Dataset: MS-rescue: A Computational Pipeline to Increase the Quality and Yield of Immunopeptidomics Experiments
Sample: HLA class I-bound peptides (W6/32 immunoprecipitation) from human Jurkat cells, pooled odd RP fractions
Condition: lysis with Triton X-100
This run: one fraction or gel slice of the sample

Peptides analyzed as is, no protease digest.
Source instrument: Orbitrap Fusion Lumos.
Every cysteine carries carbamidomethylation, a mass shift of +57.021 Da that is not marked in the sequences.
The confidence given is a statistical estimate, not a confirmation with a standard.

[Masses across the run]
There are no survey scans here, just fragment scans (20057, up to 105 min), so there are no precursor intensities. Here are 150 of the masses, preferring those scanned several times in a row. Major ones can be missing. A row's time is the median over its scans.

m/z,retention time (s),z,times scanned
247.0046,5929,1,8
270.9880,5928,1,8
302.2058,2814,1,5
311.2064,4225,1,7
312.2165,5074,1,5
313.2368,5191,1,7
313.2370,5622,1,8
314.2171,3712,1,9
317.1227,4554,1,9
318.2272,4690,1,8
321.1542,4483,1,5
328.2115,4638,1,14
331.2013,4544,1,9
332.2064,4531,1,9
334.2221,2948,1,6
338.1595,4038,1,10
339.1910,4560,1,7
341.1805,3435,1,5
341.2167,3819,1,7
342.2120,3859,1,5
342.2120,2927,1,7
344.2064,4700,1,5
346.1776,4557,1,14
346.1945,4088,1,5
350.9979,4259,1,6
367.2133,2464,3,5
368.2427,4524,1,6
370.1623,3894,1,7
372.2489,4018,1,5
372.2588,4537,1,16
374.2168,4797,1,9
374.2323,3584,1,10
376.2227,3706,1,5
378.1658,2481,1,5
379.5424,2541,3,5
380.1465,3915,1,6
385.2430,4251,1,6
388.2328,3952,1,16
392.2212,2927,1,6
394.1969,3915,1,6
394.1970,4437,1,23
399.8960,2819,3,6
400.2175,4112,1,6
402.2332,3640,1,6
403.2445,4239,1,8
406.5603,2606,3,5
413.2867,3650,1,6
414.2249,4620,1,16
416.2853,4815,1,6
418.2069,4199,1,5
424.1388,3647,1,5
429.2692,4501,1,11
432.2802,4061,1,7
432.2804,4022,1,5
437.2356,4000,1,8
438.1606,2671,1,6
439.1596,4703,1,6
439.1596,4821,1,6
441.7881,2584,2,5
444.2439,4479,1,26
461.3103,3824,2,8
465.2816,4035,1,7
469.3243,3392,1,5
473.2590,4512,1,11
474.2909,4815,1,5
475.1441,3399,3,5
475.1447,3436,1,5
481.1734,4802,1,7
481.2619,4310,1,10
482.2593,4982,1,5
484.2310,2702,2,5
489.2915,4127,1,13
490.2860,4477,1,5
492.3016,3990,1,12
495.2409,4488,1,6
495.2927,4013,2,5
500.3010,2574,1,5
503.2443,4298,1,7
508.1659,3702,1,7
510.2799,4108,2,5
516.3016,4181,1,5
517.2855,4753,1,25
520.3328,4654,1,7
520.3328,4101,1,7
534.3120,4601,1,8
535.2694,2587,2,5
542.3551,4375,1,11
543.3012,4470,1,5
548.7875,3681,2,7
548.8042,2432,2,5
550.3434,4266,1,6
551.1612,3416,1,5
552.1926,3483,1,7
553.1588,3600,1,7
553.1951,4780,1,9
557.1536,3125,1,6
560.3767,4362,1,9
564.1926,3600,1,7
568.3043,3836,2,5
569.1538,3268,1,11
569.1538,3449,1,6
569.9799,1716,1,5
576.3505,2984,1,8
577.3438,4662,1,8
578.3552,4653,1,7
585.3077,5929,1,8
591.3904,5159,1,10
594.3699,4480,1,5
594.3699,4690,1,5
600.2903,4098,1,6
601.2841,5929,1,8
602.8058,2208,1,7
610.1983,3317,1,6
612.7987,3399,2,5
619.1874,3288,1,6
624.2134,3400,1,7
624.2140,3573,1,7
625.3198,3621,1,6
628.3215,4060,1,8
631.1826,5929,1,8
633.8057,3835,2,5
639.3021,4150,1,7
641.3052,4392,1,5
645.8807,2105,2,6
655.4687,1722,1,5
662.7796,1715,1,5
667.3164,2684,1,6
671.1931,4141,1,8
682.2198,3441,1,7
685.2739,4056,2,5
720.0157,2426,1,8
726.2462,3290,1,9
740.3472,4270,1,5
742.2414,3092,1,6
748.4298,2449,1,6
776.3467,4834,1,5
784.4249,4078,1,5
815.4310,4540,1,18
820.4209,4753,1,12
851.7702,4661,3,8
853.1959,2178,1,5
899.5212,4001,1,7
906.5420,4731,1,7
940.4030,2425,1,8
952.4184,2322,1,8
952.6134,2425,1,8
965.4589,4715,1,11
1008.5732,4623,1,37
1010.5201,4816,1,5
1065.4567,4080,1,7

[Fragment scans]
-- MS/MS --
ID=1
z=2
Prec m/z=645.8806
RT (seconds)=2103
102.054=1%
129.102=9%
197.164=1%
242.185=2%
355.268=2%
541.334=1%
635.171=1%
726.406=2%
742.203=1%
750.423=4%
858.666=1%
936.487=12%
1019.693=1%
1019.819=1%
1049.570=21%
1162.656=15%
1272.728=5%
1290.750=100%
Ions assigned: [(750.423, "y6"), (936.487, "y8 +GE"), (1049.570, "y9 +I"), (1162.656, "y10 +L"), (242.185, "b2 +KL"), (355.268, "b3 +I"), (541.334, "b5 +GE"), (129.102, "y1-H2O"), (1290.750, "parent"), (102.054, "immonium E")]
Leading candidate: KLIGEYGLRNK
Conf.: highly likely, 90%
Protein: Small ribosomal subunit protein uS4 (RPS9, P46781)

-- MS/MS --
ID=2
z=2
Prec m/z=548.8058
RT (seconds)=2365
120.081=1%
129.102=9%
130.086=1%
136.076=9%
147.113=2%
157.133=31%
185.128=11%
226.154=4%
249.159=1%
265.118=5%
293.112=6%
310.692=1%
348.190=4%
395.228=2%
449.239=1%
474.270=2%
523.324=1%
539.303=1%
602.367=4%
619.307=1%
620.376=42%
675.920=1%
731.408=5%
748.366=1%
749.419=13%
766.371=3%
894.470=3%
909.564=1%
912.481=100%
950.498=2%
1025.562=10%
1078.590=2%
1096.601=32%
Ions assigned: [(147.113, "y1 +K"), (395.228, "y3 +TF"), (523.324, "y4 +K"), (620.376, "y5 +P"), (310.692, "y5^2+"), (749.419, "y6 +E"), (912.481, "y7 +Y"), (1025.562, "y8 +I"), (185.128, "b2 +AI"), (348.190, "b3 +Y"), (950.498, "b8"), (129.102, "y1-H2O"), (130.086, "y1-NH3"), (602.367, "y5-H2O"), (731.408, "y6-H2O"), (894.470, "y7-H2O"), (157.133, "a2"), (1096.601, "parent"), (226.154, "int(PK)"), (265.118, "int(YE-CO)"), (293.112, "int(YE)"), (474.270, "int(PKTF)"), (120.081, "immonium F"), (136.076, "immonium Y")]
Leading candidate: AIYEPKTFK
Conf.: almost certain, 99%
Protein: Large ribosomal subunit protein bL20m (MRPL20, Q9BYC9)

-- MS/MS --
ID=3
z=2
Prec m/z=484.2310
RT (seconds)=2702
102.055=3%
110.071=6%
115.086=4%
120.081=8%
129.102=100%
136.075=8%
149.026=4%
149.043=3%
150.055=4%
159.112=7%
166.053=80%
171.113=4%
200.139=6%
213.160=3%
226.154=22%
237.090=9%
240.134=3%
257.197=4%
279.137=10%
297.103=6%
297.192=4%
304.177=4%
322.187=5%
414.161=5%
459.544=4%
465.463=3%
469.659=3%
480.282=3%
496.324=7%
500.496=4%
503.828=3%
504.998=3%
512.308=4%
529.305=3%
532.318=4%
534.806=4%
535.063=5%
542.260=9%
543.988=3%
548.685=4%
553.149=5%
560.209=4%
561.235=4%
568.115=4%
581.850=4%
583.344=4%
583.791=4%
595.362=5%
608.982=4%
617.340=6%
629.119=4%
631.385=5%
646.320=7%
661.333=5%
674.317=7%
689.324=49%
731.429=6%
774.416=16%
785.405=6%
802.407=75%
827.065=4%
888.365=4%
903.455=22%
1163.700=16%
Ions assigned: [(166.053, "y1 +M(+15.99)"), (279.137, "y2 +L"), (226.154, "b2 +KP"), (542.260, "b6"), (689.324, "b7 +F"), (802.407, "b8 +L"), (102.055, "y1-CH4SO"), (322.187, "b4-H2O"), (661.333, "a7"), (774.416, "a8"), (414.161, "int(PGGSD)"), (120.081, "immonium F")]
Leading candidate: KPGGSDFLM(+15.99)
Conf.: almost certain, 98%
Protein: Alpha-endosulfine (ENSA, O43768)

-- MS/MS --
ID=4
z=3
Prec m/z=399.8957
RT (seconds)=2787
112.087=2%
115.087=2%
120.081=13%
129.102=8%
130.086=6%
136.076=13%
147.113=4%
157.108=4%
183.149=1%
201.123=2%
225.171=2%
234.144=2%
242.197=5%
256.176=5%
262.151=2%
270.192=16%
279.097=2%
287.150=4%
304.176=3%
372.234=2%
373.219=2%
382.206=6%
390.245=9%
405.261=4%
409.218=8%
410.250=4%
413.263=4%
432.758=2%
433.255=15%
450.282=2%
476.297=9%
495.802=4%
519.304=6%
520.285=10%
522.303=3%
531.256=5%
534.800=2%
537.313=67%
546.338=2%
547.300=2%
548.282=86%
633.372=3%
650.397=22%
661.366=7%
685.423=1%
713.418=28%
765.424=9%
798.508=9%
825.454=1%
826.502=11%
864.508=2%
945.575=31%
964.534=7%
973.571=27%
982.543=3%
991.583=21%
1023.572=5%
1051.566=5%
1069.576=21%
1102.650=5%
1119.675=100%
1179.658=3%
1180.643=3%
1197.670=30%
Ions assigned: [(147.113, "y1 +K"), (234.144, "y2 +S"), (390.245, "y3 +R"), (537.313, "y4 +F"), (650.397, "y5 +I"), (765.424, "y6 +D"), (270.192, "b2 +RI"), (433.255, "b3 +Y"), (548.282, "b4 +D"), (661.366, "b5 +I"), (964.534, "b7 +FR"), (1051.566, "b8 +S"), (129.102, "y1-H2O"), (130.086, "y1-NH3"), (372.234, "y3-H2O"), (373.219, "y3-NH3"), (519.304, "y4-H2O"), (520.285, "y4-NH3"), (633.372, "y5-NH3"), (531.256, "b4-NH3"), (242.197, "a2"), (405.261, "a3"), (1023.572, "a8"), (1197.670, "parent"), (279.097, "int(YD)"), (304.176, "int(FR)"), (112.087, "immonium R-NH3"), (120.081, "immonium F"), (136.076, "immonium Y")]
Leading candidate: RIYDIFRSK
Conf.: almost certain, 99%
Protein: AMP deaminase 3 (AMPD3, Q01432)

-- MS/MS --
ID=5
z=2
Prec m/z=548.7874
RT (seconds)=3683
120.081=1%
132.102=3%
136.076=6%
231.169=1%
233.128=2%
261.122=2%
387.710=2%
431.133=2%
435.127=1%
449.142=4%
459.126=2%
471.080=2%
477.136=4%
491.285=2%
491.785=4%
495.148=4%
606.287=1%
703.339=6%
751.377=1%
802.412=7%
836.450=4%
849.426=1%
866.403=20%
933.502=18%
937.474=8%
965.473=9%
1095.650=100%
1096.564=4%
Ions assigned: [(132.102, "y1 +L"), (231.169, "y2 +V"), (836.450, "y7"), (933.502, "y8 +P"), (261.122, "b2 +YP"), (751.377, "b6"), (866.403, "b7 +D"), (965.473, "b8 +V"), (233.128, "a2"), (937.474, "a8"), (1096.564, "parent"), (703.339, "int(PSKQFD)"), (120.081, "immonium F"), (136.076, "immonium Y")]
Leading candidate: YPSKQFDVL
Conf.: almost certain, 99%
Protein: ER membrane protein complex subunit 1 (EMC1, Q8N766)

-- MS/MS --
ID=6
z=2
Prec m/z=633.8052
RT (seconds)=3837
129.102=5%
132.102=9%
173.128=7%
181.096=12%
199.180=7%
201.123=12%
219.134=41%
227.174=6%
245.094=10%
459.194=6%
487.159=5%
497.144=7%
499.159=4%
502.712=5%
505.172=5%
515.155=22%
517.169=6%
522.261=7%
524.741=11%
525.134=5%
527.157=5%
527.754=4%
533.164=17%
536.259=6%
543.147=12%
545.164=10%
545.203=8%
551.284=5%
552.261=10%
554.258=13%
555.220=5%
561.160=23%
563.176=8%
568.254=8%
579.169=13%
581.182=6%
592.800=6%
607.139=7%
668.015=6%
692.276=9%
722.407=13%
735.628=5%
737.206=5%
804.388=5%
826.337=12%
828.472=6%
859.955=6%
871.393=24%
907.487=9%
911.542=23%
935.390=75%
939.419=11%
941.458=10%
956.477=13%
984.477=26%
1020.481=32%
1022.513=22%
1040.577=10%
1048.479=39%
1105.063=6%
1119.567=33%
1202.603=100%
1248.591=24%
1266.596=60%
Ions assigned: [(132.102, "y1 +L"), (219.134, "y2 +S"), (722.407, "y6"), (907.487, "y8 +GQ"), (1022.513, "y9 +D"), (1119.567, "y10 +P"), (245.094, "b2 +M(+15.99)P"), (545.203, "b5 +DGQ"), (692.276, "b6 +F"), (935.390, "b8 +KD"), (1048.479, "b9 +I"), (524.741, "b9^2+"), (568.254, "b10^2+ +S"), (201.123, "y2-H2O"), (551.284, "y10-H2O^2+"), (181.096, "b2-CH4SO"), (871.393, "b8-CH4SO"), (459.194, "b8-H2O^2+"), (984.477, "b9-CH4SO"), (1020.481, "a9"), (1266.596, "parent")]
Leading candidate: M(+15.99)PDGQFKDISL
Conf.: almost certain, 99%
Protein: Peroxiredoxin-1 (PRDX1, Q06830)

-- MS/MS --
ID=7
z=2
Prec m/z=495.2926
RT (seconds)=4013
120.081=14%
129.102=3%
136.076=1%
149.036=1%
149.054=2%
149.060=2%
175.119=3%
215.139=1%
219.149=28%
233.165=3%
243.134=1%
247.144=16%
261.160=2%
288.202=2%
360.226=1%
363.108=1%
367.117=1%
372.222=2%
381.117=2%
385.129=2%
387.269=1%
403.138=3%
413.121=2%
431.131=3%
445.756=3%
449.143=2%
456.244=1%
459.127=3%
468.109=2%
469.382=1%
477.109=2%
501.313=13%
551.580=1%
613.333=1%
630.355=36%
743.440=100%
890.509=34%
Ions assigned: [(175.119, "y1 +R"), (288.202, "y2 +I"), (387.269, "y3 +V"), (501.313, "y4 +N"), (630.355, "y5 +E"), (743.440, "y6 +L"), (372.222, "y6^2+"), (890.509, "y7 +F"), (445.756, "y7^2+"), (247.144, "b2 +VF"), (360.226, "b3 +L"), (613.333, "y5-NH3"), (219.149, "a2"), (215.139, "int(LE-CO)"), (233.165, "int(FL-CO)"), (243.134, "int(LE)"), (261.160, "int(FL)"), (456.244, "int(LENV)"), (120.081, "immonium F")]
Leading candidate: VFLENVIR
Conf.: almost certain, 99%
Protein: Histone H4 (H4C1, P62805)

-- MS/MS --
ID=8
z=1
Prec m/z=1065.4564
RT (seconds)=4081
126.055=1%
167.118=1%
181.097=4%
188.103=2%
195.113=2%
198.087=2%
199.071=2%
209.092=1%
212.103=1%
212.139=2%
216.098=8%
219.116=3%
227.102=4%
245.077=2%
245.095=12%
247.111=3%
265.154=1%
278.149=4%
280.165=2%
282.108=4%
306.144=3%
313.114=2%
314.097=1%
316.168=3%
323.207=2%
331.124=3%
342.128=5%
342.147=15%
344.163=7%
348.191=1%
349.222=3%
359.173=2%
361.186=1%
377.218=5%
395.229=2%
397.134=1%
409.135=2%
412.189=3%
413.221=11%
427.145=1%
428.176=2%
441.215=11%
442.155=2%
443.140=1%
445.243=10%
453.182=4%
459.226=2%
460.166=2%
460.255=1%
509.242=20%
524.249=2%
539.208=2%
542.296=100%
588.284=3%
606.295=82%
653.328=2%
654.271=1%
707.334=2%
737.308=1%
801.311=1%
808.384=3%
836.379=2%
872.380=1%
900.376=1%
Ions assigned: [(265.154, "y2 +VF"), (412.189, "y3 +M(+15.99)"), (509.242, "y4 +P"), (606.295, "y5 +P"), (216.098, "b2 +NT"), (331.124, "b3 +D"), (460.166, "b4 +E"), (654.271, "b6 +PP"), (801.311, "b7 +M(+15.99)"), (900.376, "b8 +V"), (348.191, "y3-CH4SO"), (445.243, "y4-CH4SO"), (542.296, "y5-CH4SO"), (442.155, "b4-H2O"), (443.140, "b4-NH3"), (539.208, "b5-H2O"), (737.308, "b7-CH4SO"), (836.379, "b8-CH4SO"), (188.103, "a2"), (872.380, "a8"), (342.128, "int(DEP)"), (342.147, "int(PPM(+15.99))"), (344.163, "int(PM(+15.99)V)"), (441.215, "int(PPM(+15.99)V)")]
Leading candidate: NTDEPPM(+15.99)VF
Conf.: almost certain, 99%
Protein: Ubiquitin carboxyl-terminal hydrolase 14 (USP14, P54578)

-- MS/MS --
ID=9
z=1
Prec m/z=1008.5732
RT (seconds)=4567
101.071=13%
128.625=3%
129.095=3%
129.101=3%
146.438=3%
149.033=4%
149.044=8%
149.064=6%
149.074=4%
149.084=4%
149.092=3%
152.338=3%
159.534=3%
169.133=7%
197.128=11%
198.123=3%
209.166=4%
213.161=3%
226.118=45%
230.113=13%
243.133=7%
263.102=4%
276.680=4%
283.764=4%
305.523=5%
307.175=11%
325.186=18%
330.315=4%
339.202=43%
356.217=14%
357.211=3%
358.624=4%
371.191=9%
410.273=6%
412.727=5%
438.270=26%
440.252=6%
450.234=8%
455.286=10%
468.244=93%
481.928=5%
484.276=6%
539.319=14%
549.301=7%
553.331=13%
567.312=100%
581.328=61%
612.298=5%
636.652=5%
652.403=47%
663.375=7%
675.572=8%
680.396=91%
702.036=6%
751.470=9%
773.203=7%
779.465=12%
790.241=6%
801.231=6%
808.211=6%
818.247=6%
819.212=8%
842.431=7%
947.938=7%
Ions assigned: [(230.113, "y2 +PN"), (197.128, "b2 +VP"), (325.186, "b3 +Q"), (438.270, "b4 +L"), (567.312, "b5 +E"), (680.396, "b6 +I"), (779.465, "b7 +V"), (549.301, "b5-H2O"), (663.375, "b6-NH3"), (169.133, "a2"), (410.273, "a4"), (539.319, "a5"), (652.403, "a6"), (751.470, "a7"), (339.202, "int(PQL)"), (356.217, "int(LEI)"), (371.191, "int(QLE)"), (455.286, "int(LEIV)"), (468.244, "int(PQLE)"), (484.276, "int(QLEI)"), (581.328, "int(PQLEI)"), (101.071, "immonium Q")]
Leading candidate: VPQLEIVPN
Conf.: almost certain, 99%
Protein: Alpha-S1-casein (CSN1S1, P02662, Bos taurus), a common contaminant

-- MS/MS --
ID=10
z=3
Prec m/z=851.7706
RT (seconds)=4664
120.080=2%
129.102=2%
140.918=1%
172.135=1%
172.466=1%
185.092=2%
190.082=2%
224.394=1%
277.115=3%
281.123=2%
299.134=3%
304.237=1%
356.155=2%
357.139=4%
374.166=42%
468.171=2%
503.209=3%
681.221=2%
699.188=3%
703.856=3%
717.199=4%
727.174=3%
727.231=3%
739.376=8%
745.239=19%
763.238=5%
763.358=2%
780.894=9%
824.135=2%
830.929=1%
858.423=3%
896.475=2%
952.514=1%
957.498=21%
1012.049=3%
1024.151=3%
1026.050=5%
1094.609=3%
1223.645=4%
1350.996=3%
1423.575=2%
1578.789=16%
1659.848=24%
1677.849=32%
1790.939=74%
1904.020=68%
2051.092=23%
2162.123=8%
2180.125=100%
Ions assigned: [(190.082, "y2 +NG"), (277.115, "y3 +S"), (374.166, "y4 +P"), (503.209, "y5 +E"), (763.358, "y7 +LF"), (858.423, "b8"), (957.498, "b9 +V"), (703.856, "b13^2+"), (739.376, "b14^2+ +A"), (1578.789, "b15 +T"), (1677.849, "b16 +V"), (1790.939, "b17 +L"), (1904.020, "b18 +L"), (952.514, "b18^2+"), (2051.092, "b19 +F"), (1026.050, "b19^2+"), (2180.125, "b20 +E"), (356.155, "y4-H2O"), (357.139, "y4-NH3"), (780.894, "b15-H2O^2+"), (1659.848, "b16-H2O"), (2162.123, "b20-H2O"), (185.092, "int(PS)"), (281.123, "int(PSN-H2O)"), (299.134, "int(PSN)"), (120.080, "immonium F")]
Leading candidate: EDRGITSVVPSHQATVLLFEPSNG
Conf.: almost certain, 99%
Protein: Ketimine reductase mu-crystallin (CRYM, Q14894)

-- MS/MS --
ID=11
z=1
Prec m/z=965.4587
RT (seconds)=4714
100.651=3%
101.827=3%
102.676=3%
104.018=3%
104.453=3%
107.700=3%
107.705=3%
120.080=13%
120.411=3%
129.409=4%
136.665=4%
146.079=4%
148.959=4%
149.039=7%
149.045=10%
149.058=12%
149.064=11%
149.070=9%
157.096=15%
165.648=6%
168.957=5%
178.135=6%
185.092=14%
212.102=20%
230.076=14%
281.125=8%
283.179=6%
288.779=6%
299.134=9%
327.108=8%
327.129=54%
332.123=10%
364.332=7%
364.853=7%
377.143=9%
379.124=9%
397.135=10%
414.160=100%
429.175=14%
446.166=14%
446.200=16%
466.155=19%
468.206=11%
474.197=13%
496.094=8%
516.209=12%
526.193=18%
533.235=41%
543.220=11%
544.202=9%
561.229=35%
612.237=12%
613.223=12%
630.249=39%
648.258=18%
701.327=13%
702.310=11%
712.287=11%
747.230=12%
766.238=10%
Ions assigned: [(185.092, "b2 +SP"), (299.134, "b3 +N"), (414.160, "b4 +D"), (561.229, "b5 +F"), (648.258, "b6 +S"), (397.135, "b4-NH3"), (543.220, "b5-H2O"), (544.202, "b5-NH3"), (630.249, "b6-H2O"), (157.096, "a2"), (533.235, "a5"), (327.129, "int(PND)"), (377.143, "int(NDF)"), (474.197, "int(PNDF)"), (120.080, "immonium F")]
Leading candidate: SPNDFSVSL
Conf.: almost certain, 99%
Protein: SH2/SH3 adapter protein NCK1 (NCK1, P16333)

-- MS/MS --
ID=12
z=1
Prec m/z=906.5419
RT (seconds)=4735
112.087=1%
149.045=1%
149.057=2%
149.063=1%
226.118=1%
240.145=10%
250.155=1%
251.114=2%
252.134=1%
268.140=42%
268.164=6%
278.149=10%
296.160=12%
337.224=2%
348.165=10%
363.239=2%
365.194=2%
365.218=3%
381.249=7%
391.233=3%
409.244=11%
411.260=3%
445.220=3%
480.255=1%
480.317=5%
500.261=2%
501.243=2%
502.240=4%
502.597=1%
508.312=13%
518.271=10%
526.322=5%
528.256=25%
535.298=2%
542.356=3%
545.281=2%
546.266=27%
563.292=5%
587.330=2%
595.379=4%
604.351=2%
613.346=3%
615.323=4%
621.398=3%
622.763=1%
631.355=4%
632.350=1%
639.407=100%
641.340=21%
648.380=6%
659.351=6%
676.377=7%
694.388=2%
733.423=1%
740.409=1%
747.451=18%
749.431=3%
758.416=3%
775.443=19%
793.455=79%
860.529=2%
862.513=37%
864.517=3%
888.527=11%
Ions assigned: [(542.356, "y5"), (639.407, "y6 +P"), (268.140, "b2 +(-17.03)-QR"), (365.194, "b3 +P"), (563.292, "b5 +PT"), (676.377, "b6 +I"), (775.443, "b7 +V"), (621.398, "y6-H2O"), (445.220, "b4-NH3"), (545.281, "b5-H2O"), (546.266, "b5-NH3"), (659.351, "b6-NH3"), (758.416, "b7-NH3"), (240.145, "a2"), (535.298, "a5"), (648.380, "a6"), (747.451, "a7"), (888.527, "parent-H2O"), (278.149, "int(PPT-H2O)"), (296.160, "int(PPT)"), (409.244, "int(PPTI)"), (411.260, "int(PTIV)"), (508.312, "int(PPTIV)"), (112.087, "immonium R-NH3")]
Leading candidate: (-17.03)-QRPPTIVL
Conf.: almost certain, 99%
Protein: E3 ubiquitin-protein ligase RLIM (RLIM, Q9NVW2)

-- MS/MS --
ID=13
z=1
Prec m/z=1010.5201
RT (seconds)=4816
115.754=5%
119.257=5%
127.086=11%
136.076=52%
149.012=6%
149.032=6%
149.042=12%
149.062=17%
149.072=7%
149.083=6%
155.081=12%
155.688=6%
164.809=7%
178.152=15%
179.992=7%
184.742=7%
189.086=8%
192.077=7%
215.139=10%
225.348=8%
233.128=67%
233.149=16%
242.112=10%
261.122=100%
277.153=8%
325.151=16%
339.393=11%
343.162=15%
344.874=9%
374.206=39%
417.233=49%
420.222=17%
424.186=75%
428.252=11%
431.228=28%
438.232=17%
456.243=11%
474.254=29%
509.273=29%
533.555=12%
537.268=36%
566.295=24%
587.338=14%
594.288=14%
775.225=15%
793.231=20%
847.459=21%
Ions assigned: [(233.149, "y2 +TL"), (417.233, "y4 +PS"), (474.254, "y5 +G"), (587.338, "y6 +L"), (847.459, "y8 +PY"), (261.122, "b2 +YP"), (424.186, "b3 +Y"), (537.268, "b4 +L"), (594.288, "b5 +G"), (215.139, "y2-H2O"), (456.243, "y5-H2O"), (233.128, "a2"), (509.273, "a4"), (566.295, "a5"), (127.086, "int(GP-CO)"), (155.081, "int(GP)"), (189.086, "int(ST)"), (242.112, "int(GPS)"), (277.153, "int(YL)"), (343.162, "int(GPST)"), (374.206, "int(PYL)"), (431.228, "int(PYLG)"), (136.076, "immonium Y")]
Leading candidate: YPYLGPSTL
Conf.: almost certain, 99%
Protein: Vacuolar protein sorting-associated protein 45 (VPS45, Q9NRW7)

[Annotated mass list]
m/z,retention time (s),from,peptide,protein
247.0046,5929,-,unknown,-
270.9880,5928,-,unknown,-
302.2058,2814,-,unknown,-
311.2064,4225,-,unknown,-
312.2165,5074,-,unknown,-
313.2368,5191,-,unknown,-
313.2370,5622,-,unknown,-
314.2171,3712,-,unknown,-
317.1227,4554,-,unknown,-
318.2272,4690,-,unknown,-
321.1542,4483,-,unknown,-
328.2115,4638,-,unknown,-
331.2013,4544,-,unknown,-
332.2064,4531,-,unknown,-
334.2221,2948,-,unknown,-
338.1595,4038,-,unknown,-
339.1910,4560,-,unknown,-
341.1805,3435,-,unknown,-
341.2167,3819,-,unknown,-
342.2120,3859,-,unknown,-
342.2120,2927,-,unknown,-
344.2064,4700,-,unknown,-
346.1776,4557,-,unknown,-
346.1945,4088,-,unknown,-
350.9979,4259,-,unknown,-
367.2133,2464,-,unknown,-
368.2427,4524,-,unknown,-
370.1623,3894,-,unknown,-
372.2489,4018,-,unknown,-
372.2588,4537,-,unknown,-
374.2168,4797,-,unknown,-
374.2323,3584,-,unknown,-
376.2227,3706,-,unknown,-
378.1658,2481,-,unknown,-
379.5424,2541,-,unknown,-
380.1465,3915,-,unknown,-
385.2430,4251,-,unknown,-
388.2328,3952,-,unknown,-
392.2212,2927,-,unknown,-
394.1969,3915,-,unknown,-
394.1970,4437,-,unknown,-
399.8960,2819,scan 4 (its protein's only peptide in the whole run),RIYDIFRSK,AMPD3 (rests on one peptide)
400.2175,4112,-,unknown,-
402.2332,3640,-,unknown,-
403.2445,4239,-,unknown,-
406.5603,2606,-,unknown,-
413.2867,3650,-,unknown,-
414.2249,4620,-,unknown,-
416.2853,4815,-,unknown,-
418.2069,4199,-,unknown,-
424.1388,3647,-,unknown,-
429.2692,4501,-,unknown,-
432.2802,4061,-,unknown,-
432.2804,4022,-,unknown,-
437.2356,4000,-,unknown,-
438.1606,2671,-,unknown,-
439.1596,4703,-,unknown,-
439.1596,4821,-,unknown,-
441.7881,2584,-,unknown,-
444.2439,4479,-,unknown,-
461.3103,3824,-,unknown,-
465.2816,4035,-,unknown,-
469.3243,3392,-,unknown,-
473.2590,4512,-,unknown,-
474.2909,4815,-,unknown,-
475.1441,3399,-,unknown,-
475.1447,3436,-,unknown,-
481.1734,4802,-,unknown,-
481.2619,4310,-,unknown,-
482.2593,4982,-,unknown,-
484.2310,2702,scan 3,KPGGSDFLM(+15.99),ENSA
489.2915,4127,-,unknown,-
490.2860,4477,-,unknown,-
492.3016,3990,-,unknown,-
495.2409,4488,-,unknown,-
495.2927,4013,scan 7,VFLENVIR,H4C1
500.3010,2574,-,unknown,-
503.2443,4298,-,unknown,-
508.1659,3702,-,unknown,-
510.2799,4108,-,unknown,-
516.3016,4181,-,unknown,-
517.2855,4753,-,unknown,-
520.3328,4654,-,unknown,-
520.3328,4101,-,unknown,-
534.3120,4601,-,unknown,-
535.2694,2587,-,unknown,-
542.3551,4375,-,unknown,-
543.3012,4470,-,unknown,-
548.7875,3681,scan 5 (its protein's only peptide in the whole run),YPSKQFDVL,EMC1 (rests on one peptide)
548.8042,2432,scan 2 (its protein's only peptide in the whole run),AIYEPKTFK,MRPL20 (rests on one peptide)
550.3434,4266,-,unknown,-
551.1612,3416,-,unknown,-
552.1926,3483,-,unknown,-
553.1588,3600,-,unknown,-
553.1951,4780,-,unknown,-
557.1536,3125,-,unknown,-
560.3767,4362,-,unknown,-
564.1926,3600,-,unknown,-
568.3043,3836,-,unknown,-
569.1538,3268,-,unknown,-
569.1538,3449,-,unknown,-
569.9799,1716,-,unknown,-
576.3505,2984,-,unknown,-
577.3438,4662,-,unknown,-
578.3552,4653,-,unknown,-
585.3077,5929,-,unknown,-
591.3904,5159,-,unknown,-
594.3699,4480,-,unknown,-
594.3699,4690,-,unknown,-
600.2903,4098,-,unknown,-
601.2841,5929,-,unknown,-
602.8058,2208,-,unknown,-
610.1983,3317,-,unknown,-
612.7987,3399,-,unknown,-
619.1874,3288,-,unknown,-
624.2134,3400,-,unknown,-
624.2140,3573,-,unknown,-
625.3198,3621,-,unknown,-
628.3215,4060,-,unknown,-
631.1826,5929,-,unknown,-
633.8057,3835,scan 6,M(+15.99)PDGQFKDISL,PRDX1
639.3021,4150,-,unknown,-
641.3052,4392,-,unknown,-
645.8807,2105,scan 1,KLIGEYGLRNK,RPS9
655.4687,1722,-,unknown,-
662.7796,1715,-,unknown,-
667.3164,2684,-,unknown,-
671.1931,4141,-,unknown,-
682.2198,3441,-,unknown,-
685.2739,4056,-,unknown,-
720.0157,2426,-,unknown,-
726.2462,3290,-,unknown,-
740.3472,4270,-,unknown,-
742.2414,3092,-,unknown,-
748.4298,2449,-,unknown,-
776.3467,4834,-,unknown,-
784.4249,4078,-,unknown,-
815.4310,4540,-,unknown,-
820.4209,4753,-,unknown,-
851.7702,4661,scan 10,EDRGITSVVPSHQATVLLFEPSNG,CRYM
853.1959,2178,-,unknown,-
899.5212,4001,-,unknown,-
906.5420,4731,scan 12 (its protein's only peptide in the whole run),(-17.03)-QRPPTIVL,RLIM (rests on one peptide)
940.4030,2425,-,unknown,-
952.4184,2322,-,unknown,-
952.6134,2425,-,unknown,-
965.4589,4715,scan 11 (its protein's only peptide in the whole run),SPNDFSVSL,NCK1 (rests on one peptide)
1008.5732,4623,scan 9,VPQLEIVPN,"CSN1S1 of Bos taurus, a contaminant"
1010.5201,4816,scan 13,YPYLGPSTL,VPS45
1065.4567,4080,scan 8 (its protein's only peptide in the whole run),NTDEPPM(+15.99)VF,USP14 (rests on one peptide)

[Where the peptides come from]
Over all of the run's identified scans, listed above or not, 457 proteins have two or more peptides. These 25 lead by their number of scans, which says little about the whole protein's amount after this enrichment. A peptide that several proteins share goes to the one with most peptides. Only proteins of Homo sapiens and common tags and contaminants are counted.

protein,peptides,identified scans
"Ubiquitin-like FUBI-ribosomal protein eS30 fusion protein (FAU, P62861)",21,32
"Histone H1.3 (H1-3, P16402)",21,27
"Large ribosomal subunit protein uL2 (RPL8, P62917)",7,24
"Histone H1.2 (H1-2, P16403)",12,16
"Small ribosomal subunit protein eS1 (RPS3A, P61247)",7,15
"Albumin (ALB, P02768)",9,14
"Large ribosomal subunit protein eL22 (RPL22, P35268)",4,12
"Histone H4 (H4C1, P62805)",4,12
"Pre-mRNA-processing-splicing factor 8 (PRPF8, Q6P2Q9)",9,11
"Ketimine reductase mu-crystallin (CRYM, Q14894)",4,11
"Large ribosomal subunit protein eL30 (RPL30, P62888)",3,11
"Unconventional myosin-VIIb (MYO7B, Q6PIF6)",3,11
"Small ribosomal subunit protein uS4 (RPS9, P46781)",3,11
"Small ribosomal subunit protein uS14 (RPS29, P62273)",5,10
"High mobility group protein B1 (HMGB1, P09429) (or a close relative)",4,10
"Histone H2B type 1-K (H2BC12, O60814) (or a close relative)",7,9
"Histone H1.5 (H1-5, P16401)",7,9
"Histone H1.4 (H1-4, P10412)",6,9
"Vimentin (VIM, P08670)",6,9
"BOS complex subunit NOMO1 (NOMO1, Q15155) (or a close relative)",5,9
"Ubiquitin-ribosomal protein eL40 fusion protein (UBA52, P62987) (or a close relative)",4,9
"Fatty acid synthase (FASN, P49327)",8,8
"Abnormal spindle-like microcephaly-associated protein (ASPM, Q8IZT6)",7,8
"Nucleolin (NCL, P19338)",6,8
"RNA-binding motif protein, X chromosome (RBMX, P38159) (or a close relative)",6,8